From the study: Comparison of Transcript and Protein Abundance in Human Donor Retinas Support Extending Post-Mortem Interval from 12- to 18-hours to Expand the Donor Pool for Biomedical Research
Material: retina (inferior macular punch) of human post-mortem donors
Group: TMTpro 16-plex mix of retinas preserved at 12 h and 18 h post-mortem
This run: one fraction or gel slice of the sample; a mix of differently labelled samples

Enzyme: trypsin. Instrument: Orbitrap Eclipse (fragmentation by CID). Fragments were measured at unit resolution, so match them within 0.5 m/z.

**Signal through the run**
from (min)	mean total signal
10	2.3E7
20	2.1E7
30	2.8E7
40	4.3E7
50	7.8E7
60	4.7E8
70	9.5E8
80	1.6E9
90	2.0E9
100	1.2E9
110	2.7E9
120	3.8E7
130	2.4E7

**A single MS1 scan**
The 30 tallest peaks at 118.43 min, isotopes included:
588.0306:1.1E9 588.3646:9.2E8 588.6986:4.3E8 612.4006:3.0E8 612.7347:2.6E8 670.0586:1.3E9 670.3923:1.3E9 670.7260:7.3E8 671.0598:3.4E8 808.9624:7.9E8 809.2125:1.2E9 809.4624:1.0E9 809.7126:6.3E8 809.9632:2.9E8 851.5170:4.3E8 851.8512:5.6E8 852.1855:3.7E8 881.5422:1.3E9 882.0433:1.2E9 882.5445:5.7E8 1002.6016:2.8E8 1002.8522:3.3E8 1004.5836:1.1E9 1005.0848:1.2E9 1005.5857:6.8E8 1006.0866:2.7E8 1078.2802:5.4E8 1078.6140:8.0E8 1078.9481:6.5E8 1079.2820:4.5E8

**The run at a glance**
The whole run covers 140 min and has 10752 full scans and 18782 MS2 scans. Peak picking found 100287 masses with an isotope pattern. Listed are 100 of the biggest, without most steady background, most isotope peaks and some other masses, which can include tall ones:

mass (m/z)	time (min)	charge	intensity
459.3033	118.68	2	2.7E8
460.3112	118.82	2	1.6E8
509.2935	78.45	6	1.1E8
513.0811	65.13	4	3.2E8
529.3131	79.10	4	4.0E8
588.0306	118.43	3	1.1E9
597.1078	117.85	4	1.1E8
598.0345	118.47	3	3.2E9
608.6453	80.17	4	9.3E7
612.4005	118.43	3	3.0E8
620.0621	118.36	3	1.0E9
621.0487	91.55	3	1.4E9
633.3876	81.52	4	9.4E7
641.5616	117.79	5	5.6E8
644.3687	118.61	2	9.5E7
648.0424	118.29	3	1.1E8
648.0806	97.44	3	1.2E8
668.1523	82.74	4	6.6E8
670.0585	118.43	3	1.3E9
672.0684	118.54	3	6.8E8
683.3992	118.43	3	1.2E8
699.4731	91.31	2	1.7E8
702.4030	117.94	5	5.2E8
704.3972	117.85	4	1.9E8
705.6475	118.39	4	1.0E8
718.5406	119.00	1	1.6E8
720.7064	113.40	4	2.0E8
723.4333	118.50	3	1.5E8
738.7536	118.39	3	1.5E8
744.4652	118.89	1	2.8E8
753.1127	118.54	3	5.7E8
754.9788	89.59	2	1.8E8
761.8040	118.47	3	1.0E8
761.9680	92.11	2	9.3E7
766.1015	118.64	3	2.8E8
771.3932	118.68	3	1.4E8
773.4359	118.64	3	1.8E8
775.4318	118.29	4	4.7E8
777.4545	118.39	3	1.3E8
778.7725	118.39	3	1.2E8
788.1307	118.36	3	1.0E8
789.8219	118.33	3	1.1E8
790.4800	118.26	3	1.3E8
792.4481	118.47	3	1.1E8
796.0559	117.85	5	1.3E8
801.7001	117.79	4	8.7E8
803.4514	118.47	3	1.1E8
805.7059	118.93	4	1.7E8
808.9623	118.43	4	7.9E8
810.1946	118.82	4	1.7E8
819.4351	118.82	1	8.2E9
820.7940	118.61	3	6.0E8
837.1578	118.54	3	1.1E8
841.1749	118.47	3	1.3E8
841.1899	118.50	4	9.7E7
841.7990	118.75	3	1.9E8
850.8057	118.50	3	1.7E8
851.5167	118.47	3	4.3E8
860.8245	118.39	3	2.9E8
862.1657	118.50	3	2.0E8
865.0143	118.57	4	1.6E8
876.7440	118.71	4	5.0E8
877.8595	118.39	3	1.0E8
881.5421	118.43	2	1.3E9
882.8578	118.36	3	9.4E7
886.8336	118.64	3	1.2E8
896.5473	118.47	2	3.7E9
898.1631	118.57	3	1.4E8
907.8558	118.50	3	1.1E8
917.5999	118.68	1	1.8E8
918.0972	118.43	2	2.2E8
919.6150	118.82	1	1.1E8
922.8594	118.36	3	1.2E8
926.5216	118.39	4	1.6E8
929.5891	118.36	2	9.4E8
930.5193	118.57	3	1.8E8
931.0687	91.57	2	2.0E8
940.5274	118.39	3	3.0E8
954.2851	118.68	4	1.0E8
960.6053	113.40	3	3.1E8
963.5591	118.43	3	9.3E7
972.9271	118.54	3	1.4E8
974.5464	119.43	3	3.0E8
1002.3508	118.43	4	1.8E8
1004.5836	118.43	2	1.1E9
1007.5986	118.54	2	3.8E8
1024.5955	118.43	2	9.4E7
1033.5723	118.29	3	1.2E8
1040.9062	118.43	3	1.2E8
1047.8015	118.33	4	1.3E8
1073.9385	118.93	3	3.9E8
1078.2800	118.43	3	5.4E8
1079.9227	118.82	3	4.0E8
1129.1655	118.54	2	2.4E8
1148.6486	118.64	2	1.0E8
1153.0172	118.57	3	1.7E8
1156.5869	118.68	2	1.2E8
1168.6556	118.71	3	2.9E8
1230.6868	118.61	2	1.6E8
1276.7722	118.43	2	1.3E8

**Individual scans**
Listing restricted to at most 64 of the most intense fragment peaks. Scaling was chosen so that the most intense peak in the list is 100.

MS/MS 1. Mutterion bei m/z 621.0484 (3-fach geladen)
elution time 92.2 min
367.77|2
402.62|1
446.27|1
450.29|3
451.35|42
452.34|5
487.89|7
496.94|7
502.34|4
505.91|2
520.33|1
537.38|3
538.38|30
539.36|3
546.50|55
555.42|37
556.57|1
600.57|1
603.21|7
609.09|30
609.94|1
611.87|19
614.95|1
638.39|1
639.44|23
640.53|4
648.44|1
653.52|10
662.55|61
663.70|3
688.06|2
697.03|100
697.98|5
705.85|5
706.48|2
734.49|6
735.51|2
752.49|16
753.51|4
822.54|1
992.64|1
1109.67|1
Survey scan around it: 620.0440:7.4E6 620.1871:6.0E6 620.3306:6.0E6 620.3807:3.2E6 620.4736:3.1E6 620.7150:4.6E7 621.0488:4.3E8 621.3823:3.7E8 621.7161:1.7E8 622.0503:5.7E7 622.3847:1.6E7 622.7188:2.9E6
Assigned peaks: b11-18^2+ 697.03, b10^2+ 662.55, b8-18^2+ 546.50, y1 451.35, b8^2+ 555.42, y2 538.38, y3 639.44, b9^2+ 611.87, y4 752.49, b10-18^2+ 653.52, b7-18^2+ 496.94, y4-18 734.49, b1 452.34, y3 isotope 640.53, y4 isotope 753.51, y2 isotope 539.36, a2 537.38, y4-18 isotope 735.51, b5 822.54, b8 1109.67
Proposed sequence: [+304.2071]-FLASVSTVLTSK[+304.2071]
Assignment confidence: 0.99
Runners-up: none

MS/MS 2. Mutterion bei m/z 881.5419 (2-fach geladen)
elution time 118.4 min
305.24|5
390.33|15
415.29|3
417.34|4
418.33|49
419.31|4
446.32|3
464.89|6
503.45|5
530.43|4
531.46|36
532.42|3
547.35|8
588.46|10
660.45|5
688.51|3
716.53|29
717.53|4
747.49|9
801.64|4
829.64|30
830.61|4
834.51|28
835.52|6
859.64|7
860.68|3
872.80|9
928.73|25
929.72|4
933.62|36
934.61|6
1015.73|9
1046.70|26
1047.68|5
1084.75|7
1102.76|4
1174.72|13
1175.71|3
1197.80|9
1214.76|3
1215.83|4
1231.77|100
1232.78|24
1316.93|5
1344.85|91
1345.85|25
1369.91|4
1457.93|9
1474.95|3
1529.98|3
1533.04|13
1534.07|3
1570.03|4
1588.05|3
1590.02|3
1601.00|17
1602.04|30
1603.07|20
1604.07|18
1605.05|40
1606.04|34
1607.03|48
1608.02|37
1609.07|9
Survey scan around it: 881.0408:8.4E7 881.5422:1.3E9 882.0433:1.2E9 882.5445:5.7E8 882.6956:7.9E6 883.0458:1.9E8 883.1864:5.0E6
Assigned peaks: y12 1231.77, y13 1344.85, b1 418.33, y9 933.62, b2 531.46, b5 829.64, b4 716.53, y8 834.51, y10 1046.70, y13 isotope 1345.85, b6 928.73, y12 isotope 1232.78, a1 390.33, y11 1174.72, b3 588.46, y7 747.49, precursor-18^2+ 872.80, b7 1015.73, b9-18 1197.80, b12-17 1457.93, y5 547.35, b8-18 1084.75, y8 isotope 835.52, y9 isotope 934.61, y10 isotope 1047.68, b10 1316.93, a2 503.45, y6 660.45, b6 isotope 929.72, b11-18 1369.91, b5 isotope 830.61, b13-18 1570.03, b4 isotope 717.53, b9 1215.83, b1 isotope 419.31, b8 1102.76, a5 801.64, y5-17 530.43, b13 1588.05, a4 688.51, y11 isotope 1175.71, y4 446.32, b2 isotope 532.42, b12 1474.95, y12-17 1214.76
Proposed sequence: [+304.2071]-LIGQIVSSITASLR
Assignment confidence: 0.99
Runners-up: none

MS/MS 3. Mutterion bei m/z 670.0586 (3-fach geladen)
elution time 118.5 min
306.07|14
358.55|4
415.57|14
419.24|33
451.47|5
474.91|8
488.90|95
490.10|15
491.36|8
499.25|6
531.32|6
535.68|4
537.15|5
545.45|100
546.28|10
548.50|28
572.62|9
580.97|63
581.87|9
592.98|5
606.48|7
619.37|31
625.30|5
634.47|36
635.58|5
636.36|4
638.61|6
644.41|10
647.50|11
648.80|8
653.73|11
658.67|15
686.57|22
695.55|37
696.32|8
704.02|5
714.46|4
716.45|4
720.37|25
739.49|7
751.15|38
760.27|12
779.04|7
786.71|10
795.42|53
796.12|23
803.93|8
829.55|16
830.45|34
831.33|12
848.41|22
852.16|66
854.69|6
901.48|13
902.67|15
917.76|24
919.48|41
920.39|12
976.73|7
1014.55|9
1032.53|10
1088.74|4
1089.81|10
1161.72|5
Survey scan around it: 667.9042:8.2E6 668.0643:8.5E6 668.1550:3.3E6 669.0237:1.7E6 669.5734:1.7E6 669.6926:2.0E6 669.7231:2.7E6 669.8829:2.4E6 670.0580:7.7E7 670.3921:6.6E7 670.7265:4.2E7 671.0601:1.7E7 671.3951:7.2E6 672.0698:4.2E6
Assigned peaks: b7^2+ 545.45, b6^2+ 488.90, b13^2+ 852.16, b8^2+ 580.97, b12^2+ 795.42, y8 919.48, b11-18^2+ 751.15, b10^2+ 695.55, y3 419.24, y5 619.37, y6 720.37, b14^2+ 917.76, y14^2+ 796.12, b10-18^2+ 686.57, y7 848.41, b5 829.55, y2 306.07, y8-18 901.48, b11^2+ 760.27, y8 isotope 920.39, y11^2+ 647.50, b3 644.41, b7 1089.81, y9 1032.53, y9-18 1014.55, b6 976.73, y13^2+ 739.49, b2 531.32
Proposed sequence: [+304.2071]-ILLANFLAQTEALMR
Assignment confidence: 0.99
Runners-up: none

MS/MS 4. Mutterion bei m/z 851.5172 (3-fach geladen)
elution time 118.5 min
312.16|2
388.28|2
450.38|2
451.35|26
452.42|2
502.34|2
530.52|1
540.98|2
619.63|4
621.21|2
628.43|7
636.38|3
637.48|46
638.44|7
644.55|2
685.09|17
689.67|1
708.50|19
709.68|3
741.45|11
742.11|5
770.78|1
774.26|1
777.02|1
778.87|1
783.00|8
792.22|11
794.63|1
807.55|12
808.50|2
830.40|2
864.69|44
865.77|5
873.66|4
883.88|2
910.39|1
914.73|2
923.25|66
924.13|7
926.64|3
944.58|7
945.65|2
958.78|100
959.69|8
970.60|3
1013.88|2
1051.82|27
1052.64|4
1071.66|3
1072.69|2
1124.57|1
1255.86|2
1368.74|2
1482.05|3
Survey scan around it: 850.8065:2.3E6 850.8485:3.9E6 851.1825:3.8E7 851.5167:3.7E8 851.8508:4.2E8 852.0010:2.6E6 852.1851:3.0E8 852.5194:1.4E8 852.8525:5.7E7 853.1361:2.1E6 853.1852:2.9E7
Assigned peaks: b15^2+ 958.78, b14^2+ 923.25, y2 637.48, b13-18^2+ 864.69, b16^2+ 1051.82, y1 451.35, y3 708.50, b10^2+ 685.09, y4 807.55, b12^2+ 792.22, b11^2+ 741.45, b12-18^2+ 783.00, b9^2+ 628.43, y2 isotope 638.44, b6 944.58, b13^2+ 873.66, b9-18^2+ 619.63, y5 970.60, y6 1071.66, b6-18 926.64, b11 1482.05, y3 isotope 709.68, y4 isotope 808.50, b10 1368.74, y1 isotope 452.42, b9 1255.86, b3 644.55, b6 isotope 945.65, y6 isotope 1072.69
Proposed sequence: [+304.2071]-LLIVSNPVDILTYVAWK[+304.2071]
Assignment confidence: 0.95
Runners-up: none

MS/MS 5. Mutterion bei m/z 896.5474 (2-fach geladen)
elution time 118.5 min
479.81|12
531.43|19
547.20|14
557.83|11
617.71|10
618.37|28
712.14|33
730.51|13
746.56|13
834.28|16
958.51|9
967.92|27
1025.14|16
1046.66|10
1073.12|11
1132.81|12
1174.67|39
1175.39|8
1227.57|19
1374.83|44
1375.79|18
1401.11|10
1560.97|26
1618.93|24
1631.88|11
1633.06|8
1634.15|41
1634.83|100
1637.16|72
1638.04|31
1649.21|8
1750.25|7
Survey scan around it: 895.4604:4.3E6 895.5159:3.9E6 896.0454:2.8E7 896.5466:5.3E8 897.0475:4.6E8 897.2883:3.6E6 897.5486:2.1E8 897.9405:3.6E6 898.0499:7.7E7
Assigned peaks: y13 1374.83, y11 1174.67, b3 618.37, b2 531.43, y13 isotope 1375.79, y8 834.28, y5 547.20, y7-17 730.51, b4 746.56, b8 1132.81, y10 1046.66, b6 958.51
Proposed sequence: [+304.2071]-LISQIVSSITASLR
Assignment confidence: 0.99
Runners-up: none

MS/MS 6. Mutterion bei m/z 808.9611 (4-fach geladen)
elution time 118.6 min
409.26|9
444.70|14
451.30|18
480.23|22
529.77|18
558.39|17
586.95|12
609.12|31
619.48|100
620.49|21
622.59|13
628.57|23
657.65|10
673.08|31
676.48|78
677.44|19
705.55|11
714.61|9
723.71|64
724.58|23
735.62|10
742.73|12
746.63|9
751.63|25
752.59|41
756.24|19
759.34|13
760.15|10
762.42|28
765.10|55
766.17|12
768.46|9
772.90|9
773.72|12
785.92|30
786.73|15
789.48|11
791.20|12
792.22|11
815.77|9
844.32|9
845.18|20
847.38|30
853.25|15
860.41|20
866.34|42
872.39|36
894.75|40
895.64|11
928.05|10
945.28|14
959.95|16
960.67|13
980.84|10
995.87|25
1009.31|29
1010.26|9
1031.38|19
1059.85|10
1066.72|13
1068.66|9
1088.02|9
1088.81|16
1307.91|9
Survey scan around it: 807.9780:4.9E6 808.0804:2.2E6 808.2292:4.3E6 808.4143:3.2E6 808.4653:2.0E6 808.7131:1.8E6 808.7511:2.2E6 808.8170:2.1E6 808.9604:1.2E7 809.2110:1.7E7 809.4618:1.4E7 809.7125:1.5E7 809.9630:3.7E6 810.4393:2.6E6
Assigned peaks: y3 619.48, y4 676.48, y13^2+ or b14^2+ 723.71, b15-18^2+ 765.10, y17^2+ or b18^2+ 894.75, b11^2+ 609.12, b13^2+ 673.08, y20^2+ 1009.31, b20^2+ 995.87, y3 isotope 620.49, b17^2+ 845.18, b21^2+ 1031.38, y4 isotope 677.44, y1 451.30, b3-18 or b10^2+ 558.39, y18^2+ 945.28, b22^2+ 1066.72, y11^2+ 622.59, y10^2+ 586.95, y5 789.48, y21^2+ 1059.85, y19^2+ 980.84, b5 746.63, b28^2+ 1307.91, y22^2+ 1088.02, y16^2+ 844.32
Proposed sequence: [+304.2071]-AAEAVAAAVGTGATTAAVMAAAGIAAIGPAK[+304.2071]
Assignment confidence: 0.99
Runners-up: none

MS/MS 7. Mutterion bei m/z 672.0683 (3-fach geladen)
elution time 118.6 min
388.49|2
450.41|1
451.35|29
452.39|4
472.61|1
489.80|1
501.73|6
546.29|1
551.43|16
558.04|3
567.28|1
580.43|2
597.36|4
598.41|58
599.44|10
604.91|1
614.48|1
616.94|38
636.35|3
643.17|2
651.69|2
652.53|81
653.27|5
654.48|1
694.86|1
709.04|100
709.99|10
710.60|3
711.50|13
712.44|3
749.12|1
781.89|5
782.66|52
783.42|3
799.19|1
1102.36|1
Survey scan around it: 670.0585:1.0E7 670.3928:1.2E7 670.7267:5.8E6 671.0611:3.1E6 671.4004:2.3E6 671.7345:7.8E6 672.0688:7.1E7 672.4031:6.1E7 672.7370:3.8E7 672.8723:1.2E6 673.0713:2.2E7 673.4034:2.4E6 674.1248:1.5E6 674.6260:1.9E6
Assigned peaks: b10^2+ 709.04, b9^2+ 652.53, y2 598.41, y4 or b11^2+ 782.66, b8^2+ 616.94, y1 451.35, b7^2+ 551.43, y3 711.50, y2 isotope 599.44, b6^2+ 501.73, y1 isotope 452.39, y3 isotope 712.44, y2-18 580.43
Proposed sequence: [+304.2071]-NEVLEIVMAIFK[+304.2071]
Assignment confidence: 0.90
Runners-up: none

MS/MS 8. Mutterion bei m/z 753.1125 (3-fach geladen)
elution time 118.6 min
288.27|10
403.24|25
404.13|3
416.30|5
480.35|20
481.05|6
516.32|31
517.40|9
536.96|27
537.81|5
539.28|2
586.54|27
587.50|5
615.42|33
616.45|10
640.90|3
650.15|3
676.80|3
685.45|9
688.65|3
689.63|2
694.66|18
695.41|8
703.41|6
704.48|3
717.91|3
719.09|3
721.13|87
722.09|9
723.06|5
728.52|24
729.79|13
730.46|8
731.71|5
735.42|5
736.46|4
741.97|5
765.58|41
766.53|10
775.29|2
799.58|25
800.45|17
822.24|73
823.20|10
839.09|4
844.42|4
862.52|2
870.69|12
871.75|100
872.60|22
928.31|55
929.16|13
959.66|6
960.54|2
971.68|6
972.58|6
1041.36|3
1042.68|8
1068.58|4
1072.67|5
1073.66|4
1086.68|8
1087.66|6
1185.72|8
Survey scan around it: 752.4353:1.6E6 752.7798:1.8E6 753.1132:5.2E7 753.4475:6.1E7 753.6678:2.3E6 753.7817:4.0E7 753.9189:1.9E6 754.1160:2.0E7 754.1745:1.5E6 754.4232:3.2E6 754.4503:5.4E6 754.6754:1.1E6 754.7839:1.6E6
Assigned peaks: b13^2+ 871.75, b10-18^2+ 721.13, b12^2+ 822.24, b14^2+ 928.31, b11^2+ 765.58, y5 615.42, y4 516.32, b6^2+ 536.96, b7^2+ 586.54, y3 403.24, y7 799.58, y6 728.52, b5^2+ 480.35, b9^2+ 694.66, y7 isotope 800.45, b10^2+ 729.79, y8 870.69, y2 288.27, y5 isotope 616.45, b3-18 or b9-18^2+ 685.45, y10 1086.68, y11 1185.72, b3 703.41, y9 971.68, y10 isotope 1087.66, b5 959.66, b6 1072.67, b6 isotope 1073.66, y12^2+ 650.15, y3 isotope 404.13, b3 isotope 704.48, b5 isotope 960.54
Proposed sequence: [+304.2071]-LVWQQLVDTAALVIDLR
Assignment confidence: 0.99
Runners-up: none

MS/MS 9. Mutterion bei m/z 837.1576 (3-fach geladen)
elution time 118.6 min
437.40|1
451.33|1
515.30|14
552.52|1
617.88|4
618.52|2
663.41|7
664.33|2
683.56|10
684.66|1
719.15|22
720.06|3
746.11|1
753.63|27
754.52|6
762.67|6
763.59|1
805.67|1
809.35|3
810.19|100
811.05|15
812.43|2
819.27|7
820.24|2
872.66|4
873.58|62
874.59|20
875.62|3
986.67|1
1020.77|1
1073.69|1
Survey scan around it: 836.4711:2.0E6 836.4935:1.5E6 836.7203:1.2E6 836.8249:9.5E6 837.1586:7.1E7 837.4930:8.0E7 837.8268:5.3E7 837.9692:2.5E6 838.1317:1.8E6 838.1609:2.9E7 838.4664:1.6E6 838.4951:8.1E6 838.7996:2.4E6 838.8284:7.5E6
Assigned peaks: b12-18^2+ 810.19, y5 873.58, b11-18^2+ 753.63, b10^2+ 719.15, y5 isotope 874.59, b9^2+ 683.56, y3 663.41, b12^2+ 819.27, b11^2+ 762.67, b8^2+ 617.88, y3 isotope 664.33
Proposed sequence: [+304.2071]-LEQFVSILMASIPLPDK[+304.2071]
Assignment confidence: 0.90
Runners-up: none

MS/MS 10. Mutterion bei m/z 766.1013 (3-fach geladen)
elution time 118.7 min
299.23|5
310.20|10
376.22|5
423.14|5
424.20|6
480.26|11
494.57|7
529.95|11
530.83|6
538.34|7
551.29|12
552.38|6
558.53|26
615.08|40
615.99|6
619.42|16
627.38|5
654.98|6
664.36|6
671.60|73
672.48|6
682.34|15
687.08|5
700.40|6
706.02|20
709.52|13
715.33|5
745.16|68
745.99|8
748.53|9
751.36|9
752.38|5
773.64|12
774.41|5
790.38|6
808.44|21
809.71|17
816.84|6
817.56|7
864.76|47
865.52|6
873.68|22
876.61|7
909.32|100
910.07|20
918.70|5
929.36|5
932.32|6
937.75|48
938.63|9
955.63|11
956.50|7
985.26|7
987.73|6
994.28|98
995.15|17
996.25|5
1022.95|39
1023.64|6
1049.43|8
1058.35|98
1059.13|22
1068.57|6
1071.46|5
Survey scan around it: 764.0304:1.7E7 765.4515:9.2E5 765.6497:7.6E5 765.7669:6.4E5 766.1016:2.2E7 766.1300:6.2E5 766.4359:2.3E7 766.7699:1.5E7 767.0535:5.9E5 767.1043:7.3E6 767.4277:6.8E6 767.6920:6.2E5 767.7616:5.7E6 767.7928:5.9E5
Assigned peaks: b17^2+ 909.32, b19^2+ 994.28, b21^2+ 1058.35, b12^2+ 671.60, b13^2+ 745.16, b18^2+ 937.75, b16-18^2+ 864.76, b11^2+ 615.08, b20^2+ 1022.95, b10^2+ 558.53, b16^2+ 873.68, y9 808.44, b4 619.42, b14^2+ 773.64, y6 551.29, b9^2+ 529.95, y5 480.26, y10 955.63, y3 310.20, y8 751.36, y10 isotope 956.50, b8 987.73, y9-18 790.38, y11 1068.57, y7 664.36, y4 423.14, y8 isotope 752.38, b1 376.22
Proposed sequence: [+304.2071]-AGSVPSLAAGLLFGSLAGLGAY
Assignment confidence: 0.99
Runners-up: none

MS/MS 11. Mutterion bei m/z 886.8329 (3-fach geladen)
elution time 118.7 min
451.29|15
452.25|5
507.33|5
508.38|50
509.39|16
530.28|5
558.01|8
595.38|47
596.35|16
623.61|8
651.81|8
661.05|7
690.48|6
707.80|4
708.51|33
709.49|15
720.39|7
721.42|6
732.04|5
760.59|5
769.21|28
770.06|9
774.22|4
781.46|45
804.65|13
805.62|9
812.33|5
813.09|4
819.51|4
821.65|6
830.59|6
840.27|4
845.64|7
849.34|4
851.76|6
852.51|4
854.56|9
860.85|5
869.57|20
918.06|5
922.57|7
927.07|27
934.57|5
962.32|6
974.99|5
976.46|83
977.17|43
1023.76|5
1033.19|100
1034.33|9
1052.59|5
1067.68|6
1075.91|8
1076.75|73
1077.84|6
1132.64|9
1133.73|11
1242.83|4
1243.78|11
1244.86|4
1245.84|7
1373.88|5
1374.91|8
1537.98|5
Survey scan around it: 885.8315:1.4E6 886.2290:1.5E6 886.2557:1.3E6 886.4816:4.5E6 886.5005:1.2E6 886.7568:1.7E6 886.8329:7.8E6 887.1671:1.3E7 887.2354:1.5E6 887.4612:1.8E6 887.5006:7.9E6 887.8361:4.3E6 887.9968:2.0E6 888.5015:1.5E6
Assigned peaks: b15^2+ 976.46, y2 508.38, y3 595.38, y4 708.51, b11^2+ 769.21, y3 isotope 596.35, y2 isotope 509.39, y4 isotope 709.49, y1 451.29, b12^2+ or y12-18^2+ 804.65, b8 1132.64, b9^2+ 623.61, b9 1245.84, b5 845.64, y6 922.57, y4-18 690.48, b10 1373.88, y1 isotope 452.25
Proposed sequence: [+304.2071]-IQDALSTVLQYAEDVLSGK[+304.2071]
Assignment confidence: 0.99
Runners-up: none

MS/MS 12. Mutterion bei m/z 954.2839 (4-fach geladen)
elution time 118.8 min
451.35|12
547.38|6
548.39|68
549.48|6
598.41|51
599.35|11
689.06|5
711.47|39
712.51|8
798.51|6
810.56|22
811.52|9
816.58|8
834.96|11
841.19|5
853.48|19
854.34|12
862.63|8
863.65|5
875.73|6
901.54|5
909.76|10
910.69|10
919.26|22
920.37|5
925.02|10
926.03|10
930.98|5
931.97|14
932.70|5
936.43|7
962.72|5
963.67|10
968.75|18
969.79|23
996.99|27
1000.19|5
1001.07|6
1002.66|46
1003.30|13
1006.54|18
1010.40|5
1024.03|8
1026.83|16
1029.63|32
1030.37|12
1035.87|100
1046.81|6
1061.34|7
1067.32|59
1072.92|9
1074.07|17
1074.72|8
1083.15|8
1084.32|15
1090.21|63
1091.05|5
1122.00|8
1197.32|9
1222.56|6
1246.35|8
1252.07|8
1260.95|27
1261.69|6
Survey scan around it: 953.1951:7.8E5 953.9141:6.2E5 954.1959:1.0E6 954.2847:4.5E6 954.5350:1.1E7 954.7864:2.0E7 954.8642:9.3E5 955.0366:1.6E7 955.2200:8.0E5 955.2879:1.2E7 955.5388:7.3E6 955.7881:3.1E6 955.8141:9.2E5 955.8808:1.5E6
Assigned peaks: y7^2+ 548.39, y2 598.41, y3 711.47, b17-18^2+ 1074.07, y1 451.35, y2 isotope 599.35, b14^2+ 909.76, y14^2+ 963.67, y3 isotope 712.51, b17^2+ 1083.15, b5 816.58, b20^2+ 1246.35
Proposed sequence: [+304.2071]-VADILTQLLQTDDSAEFNLVNNALLSIFK[+304.2071]
Assignment confidence: 0.90
Runners-up: none

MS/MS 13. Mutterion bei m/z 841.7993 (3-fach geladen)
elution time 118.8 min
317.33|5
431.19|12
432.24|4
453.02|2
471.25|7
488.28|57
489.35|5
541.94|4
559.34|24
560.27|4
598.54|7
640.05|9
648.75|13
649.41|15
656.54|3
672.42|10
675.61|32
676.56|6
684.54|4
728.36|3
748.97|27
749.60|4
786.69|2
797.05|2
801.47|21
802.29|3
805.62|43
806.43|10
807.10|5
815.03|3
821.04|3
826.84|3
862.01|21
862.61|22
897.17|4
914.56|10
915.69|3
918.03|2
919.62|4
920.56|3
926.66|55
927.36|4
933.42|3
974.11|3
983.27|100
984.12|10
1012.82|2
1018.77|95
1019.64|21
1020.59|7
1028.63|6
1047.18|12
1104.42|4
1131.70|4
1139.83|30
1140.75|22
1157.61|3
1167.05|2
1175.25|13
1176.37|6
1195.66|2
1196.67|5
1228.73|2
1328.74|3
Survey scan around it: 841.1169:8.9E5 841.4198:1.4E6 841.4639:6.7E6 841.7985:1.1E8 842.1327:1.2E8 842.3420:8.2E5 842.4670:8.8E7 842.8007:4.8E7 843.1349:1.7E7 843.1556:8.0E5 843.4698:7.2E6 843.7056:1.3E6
Assigned peaks: b15^2+ 983.27, b16^2+ 1018.77, y5 488.28, b14^2+ 926.66, b12^2+ 805.62, b10-18^2+ 675.61, b19^2+ 1139.83, b11^2+ 748.97, y6 559.34, y8 801.47, b13^2+ 862.01, a4 649.41, b20^2+ 1175.25, b17^2+ 1047.18, y4 431.19, y9 914.56, y7 672.42, y5-17 471.25, y3 317.33, b6 919.62, b10^2+ 684.54, y4 isotope 432.24, y9 isotope 915.69, b6 isotope 920.56, y8 isotope 802.29, y13 1328.74, b8 1195.66
Proposed sequence: [+304.2071]-MAAVLEYLTAEILELAGNAAR
Assignment confidence: 0.90
Runners-up: none

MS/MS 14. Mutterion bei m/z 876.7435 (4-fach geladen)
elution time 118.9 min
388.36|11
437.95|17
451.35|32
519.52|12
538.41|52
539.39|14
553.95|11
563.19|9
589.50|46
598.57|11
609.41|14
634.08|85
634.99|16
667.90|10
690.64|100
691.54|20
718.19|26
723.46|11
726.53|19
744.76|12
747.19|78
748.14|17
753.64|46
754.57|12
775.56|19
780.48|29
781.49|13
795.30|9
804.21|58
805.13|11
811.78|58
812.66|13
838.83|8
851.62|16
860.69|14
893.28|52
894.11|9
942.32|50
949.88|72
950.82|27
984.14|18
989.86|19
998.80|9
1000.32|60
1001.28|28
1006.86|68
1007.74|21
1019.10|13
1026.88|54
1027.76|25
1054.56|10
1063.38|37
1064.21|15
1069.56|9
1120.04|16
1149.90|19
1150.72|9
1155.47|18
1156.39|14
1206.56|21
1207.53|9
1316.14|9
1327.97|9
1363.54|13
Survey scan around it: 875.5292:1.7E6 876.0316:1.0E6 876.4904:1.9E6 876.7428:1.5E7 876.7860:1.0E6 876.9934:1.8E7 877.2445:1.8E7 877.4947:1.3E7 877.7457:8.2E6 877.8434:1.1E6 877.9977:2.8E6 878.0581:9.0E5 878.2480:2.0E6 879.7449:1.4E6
Assigned peaks: b11^2+ 634.08, b16^2+ 949.88, y16^2+ 1006.86, b17^2+ 1000.32, b14^2+ 811.78, y13^2+ 804.21, b18-18^2+ 1026.88, y2 538.41, b15^2+ 893.28, y15^2+ 942.32, y12^2+ 753.64, y17^2+ 1063.38, y1 451.35, y5 780.48, y11^2+ 718.19, b6 775.56, b20^2+ 1149.90, y19^2+ 1155.47, y6 851.62, y14^2+ 860.69, y3 609.41, y2 isotope 539.39, y5 isotope 781.49, y4 723.46
Proposed sequence: [+304.2071]-VGATAAVYSAAILEYLTAEVLELAGNASK[+304.2071]
Assignment confidence: 0.99
Runners-up: none

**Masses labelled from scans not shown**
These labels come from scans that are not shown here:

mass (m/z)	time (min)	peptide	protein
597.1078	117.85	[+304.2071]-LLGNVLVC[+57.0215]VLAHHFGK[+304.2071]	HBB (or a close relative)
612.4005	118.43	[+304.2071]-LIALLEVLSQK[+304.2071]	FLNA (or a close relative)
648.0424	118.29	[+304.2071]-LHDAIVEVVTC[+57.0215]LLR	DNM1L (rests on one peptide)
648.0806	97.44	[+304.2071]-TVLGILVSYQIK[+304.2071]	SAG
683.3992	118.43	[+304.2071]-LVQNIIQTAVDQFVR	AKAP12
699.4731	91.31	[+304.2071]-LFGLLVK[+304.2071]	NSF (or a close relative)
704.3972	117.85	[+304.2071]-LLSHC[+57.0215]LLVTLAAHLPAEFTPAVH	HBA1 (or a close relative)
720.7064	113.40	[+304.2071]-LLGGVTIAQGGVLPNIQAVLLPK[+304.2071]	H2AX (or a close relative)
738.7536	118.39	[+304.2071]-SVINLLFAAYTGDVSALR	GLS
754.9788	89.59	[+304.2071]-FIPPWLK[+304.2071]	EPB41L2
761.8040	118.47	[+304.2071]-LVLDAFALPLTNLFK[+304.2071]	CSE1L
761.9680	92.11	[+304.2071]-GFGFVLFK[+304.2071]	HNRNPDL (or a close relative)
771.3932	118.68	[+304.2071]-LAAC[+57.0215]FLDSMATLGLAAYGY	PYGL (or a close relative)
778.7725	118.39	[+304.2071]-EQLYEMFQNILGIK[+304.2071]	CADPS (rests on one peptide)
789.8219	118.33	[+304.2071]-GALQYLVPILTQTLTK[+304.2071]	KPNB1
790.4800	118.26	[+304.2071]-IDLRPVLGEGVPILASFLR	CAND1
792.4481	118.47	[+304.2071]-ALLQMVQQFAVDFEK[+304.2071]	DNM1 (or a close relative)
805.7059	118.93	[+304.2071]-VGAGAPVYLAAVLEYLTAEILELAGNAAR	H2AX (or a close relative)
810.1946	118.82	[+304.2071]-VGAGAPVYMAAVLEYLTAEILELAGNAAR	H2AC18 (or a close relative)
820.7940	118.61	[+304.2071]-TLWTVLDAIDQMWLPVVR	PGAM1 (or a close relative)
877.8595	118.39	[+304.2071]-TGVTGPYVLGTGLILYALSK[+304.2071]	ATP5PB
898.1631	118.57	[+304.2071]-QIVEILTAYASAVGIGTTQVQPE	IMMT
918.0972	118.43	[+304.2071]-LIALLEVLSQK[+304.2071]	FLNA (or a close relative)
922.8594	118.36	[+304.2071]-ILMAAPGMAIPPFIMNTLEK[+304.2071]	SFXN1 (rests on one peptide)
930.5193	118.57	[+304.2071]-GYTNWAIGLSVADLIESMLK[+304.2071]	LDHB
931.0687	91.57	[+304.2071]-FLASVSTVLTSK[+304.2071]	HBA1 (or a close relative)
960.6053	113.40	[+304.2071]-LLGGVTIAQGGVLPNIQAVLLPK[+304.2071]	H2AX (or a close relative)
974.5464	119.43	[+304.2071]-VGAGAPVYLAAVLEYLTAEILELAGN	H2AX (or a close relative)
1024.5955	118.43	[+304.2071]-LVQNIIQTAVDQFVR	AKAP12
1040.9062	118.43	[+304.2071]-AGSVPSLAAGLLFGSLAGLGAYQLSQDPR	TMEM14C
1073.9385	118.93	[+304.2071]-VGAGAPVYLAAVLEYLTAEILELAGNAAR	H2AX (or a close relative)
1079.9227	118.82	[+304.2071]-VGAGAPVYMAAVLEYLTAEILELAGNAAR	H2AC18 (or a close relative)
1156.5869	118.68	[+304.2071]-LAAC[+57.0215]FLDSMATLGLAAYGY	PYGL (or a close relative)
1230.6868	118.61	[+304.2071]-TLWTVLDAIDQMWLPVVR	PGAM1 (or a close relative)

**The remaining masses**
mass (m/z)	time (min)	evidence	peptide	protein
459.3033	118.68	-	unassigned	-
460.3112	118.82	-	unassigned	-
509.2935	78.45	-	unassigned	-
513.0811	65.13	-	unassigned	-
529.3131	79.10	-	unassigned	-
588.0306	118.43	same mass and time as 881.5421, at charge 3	[+304.2071]-LIGQIVSSITASLR	TUBA1A (or a close relative)
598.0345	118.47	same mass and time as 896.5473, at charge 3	[+304.2071]-LISQIVSSITASLR	TUBA1B (or a close relative)
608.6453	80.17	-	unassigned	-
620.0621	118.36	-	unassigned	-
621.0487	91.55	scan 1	[+304.2071]-FLASVSTVLTSK[+304.2071]	HBA1 (or a close relative)
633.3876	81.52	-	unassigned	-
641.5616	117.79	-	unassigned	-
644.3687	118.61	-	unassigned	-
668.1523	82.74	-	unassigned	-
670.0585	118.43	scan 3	[+304.2071]-ILLANFLAQTEALMR	GPI
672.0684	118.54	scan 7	[+304.2071]-NEVLEIVMAIFK[+304.2071]	RCVRN
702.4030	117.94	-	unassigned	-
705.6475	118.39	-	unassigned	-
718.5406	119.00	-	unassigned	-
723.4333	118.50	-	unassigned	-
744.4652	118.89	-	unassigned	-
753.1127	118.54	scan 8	[+304.2071]-LVWQQLVDTAALVIDLR	RBP3
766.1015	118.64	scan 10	[+304.2071]-AGSVPSLAAGLLFGSLAGLGAY	TMEM14C
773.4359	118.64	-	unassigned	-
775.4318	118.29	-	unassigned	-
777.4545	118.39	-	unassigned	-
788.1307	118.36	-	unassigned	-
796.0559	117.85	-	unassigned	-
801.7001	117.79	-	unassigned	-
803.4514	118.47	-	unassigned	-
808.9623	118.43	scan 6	[+304.2071]-AAEAVAAAVGTGATTAAVMAAAGIAAIGPAK[+304.2071]	MAP1B
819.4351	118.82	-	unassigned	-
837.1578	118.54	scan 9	[+304.2071]-LEQFVSILMASIPLPDK[+304.2071]	PNP
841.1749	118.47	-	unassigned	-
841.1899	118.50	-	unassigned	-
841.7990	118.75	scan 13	[+304.2071]-MAAVLEYLTAEILELAGNAAR	MACROH2A1 (or a close relative)
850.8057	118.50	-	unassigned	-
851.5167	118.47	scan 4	[+304.2071]-LLIVSNPVDILTYVAWK[+304.2071]	LDHA (or a close relative)
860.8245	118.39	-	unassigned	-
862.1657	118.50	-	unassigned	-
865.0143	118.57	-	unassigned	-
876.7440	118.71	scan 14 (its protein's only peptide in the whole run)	[+304.2071]-VGATAAVYSAAILEYLTAEVLELAGNASK[+304.2071]	H2AZ1 (or a close relative) (rests on one peptide)
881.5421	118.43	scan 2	[+304.2071]-LIGQIVSSITASLR	TUBA1A (or a close relative)
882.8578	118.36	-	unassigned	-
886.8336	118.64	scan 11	[+304.2071]-IQDALSTVLQYAEDVLSGK[+304.2071]	EIF3F
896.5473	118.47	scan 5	[+304.2071]-LISQIVSSITASLR	TUBA1B (or a close relative)
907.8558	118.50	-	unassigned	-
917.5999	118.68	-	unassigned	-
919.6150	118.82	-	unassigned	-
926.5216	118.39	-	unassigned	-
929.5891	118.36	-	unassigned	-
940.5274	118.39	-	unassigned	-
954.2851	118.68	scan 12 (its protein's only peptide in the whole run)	[+304.2071]-VADILTQLLQTDDSAEFNLVNNALLSIFK[+304.2071]	API5 (rests on one peptide)
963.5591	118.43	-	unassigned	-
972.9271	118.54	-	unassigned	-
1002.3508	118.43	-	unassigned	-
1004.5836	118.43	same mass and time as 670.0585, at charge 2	[+304.2071]-ILLANFLAQTEALMR	GPI
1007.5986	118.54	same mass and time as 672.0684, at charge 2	[+304.2071]-NEVLEIVMAIFK[+304.2071]	RCVRN
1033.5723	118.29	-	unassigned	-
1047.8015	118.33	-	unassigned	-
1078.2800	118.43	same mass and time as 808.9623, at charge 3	[+304.2071]-AAEAVAAAVGTGATTAAVMAAAGIAAIGPAK[+304.2071]	MAP1B
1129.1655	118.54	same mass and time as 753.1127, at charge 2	[+304.2071]-LVWQQLVDTAALVIDLR	RBP3
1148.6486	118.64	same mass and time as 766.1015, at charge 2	[+304.2071]-AGSVPSLAAGLLFGSLAGLGAY	TMEM14C
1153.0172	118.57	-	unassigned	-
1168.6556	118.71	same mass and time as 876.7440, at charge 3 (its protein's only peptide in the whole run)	[+304.2071]-VGATAAVYSAAILEYLTAEVLELAGNASK[+304.2071]	H2AZ1 (or a close relative) (rests on one peptide)
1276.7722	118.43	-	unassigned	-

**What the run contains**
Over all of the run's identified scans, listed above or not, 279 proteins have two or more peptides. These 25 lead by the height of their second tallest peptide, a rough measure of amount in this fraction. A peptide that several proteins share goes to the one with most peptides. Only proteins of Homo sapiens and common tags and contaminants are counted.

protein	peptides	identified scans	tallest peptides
Histone H2AX (H2AX, P16104)	12	46	3.9E8 3.1E8 3.0E8
Hemoglobin subunit alpha (HBA1, P69905)	6	27	1.4E9 1.9E8 3.7E7
Transmembrane protein 14C (TMEM14C, Q9P0S9)	3	6	2.8E8 1.2E8 7.8E7
Histone H2A type 2-A (H2AC18, Q6FI13) (or a close relative)	2	5	4.0E8 7.1E7
L-lactate dehydrogenase A chain (LDHA, P00338)	7	30	4.3E8 5.0E7 7.9E5
Hemoglobin subunit beta (HBB, P68871)	9	27	1.1E8 2.5E7 1.8E7
Tubulin alpha-1B chain (TUBA1B, P68363) (or a close relative)	23	73	3.7E9 2.0E7 1.0E7
Glucose-6-phosphate isomerase (GPI, P06744)	8	19	1.3E9 2.0E7 1.6E7
Core histone macro-H2A.1 (MACROH2A1, O75367)	9	11	1.9E8 2.0E7 1.4E7
Exportin-2 (CSE1L, P55060)	2	2	1.0E8 1.8E7
26S proteasome non-ATPase regulatory subunit 2 (PSMD2, Q13200)	3	5	4.7E7 1.7E7 4.7E6
S-arrestin (SAG, P10523)	16	79	1.2E8 1.4E7 4.7E6
Glutaminase kidney isoform, mitochondrial (GLS, O94925)	2	3	1.5E8 1.4E7
Annexin A6 (ANXA6, P08133)	4	14	2.3E7 1.3E7 7.8E5
Protein DEK (DEK, P35659)	2	5	1.8E7 1.3E7
Creatine kinase B-type (CKB, P12277)	10	22	1.4E7 1.2E7 3.0E6
Glyceraldehyde-3-phosphate dehydrogenase (GAPDH, P04406)	12	52	1.2E7 1.1E7 4.8E6
Band 4.1-like protein 2 (EPB41L2, O43491)	9	16	1.8E8 1.1E7 5.4E6
DNA-dependent protein kinase catalytic subunit (PRKDC, P78527)	6	15	1.9E7 1.1E7 7.8E6
Elongation factor 2 (EEF2, P13639)	2	5	7.4E7 9.0E6
Splicing factor 3B subunit 1 (SF3B1, O75533)	2	3	1.1E7 7.9E6
Purine nucleoside phosphorylase (PNP, P00491)	4	5	1.1E8 7.5E6 4.0E5
Coatomer subunit gamma-2 (COPG2, Q9UBF2) (or a close relative)	3	8	9.9E6 7.0E6 7.7E5
NADH dehydrogenase [ubiquinone] 1 alpha subcomplex subunit 9, mitochondrial (NDUFA9, Q16795)	3	4	9.5E6 6.8E6 0
Phosphofurin acidic cluster sorting protein 1 (PACS1, Q6VY07)	2	4	1.2E7 6.7E6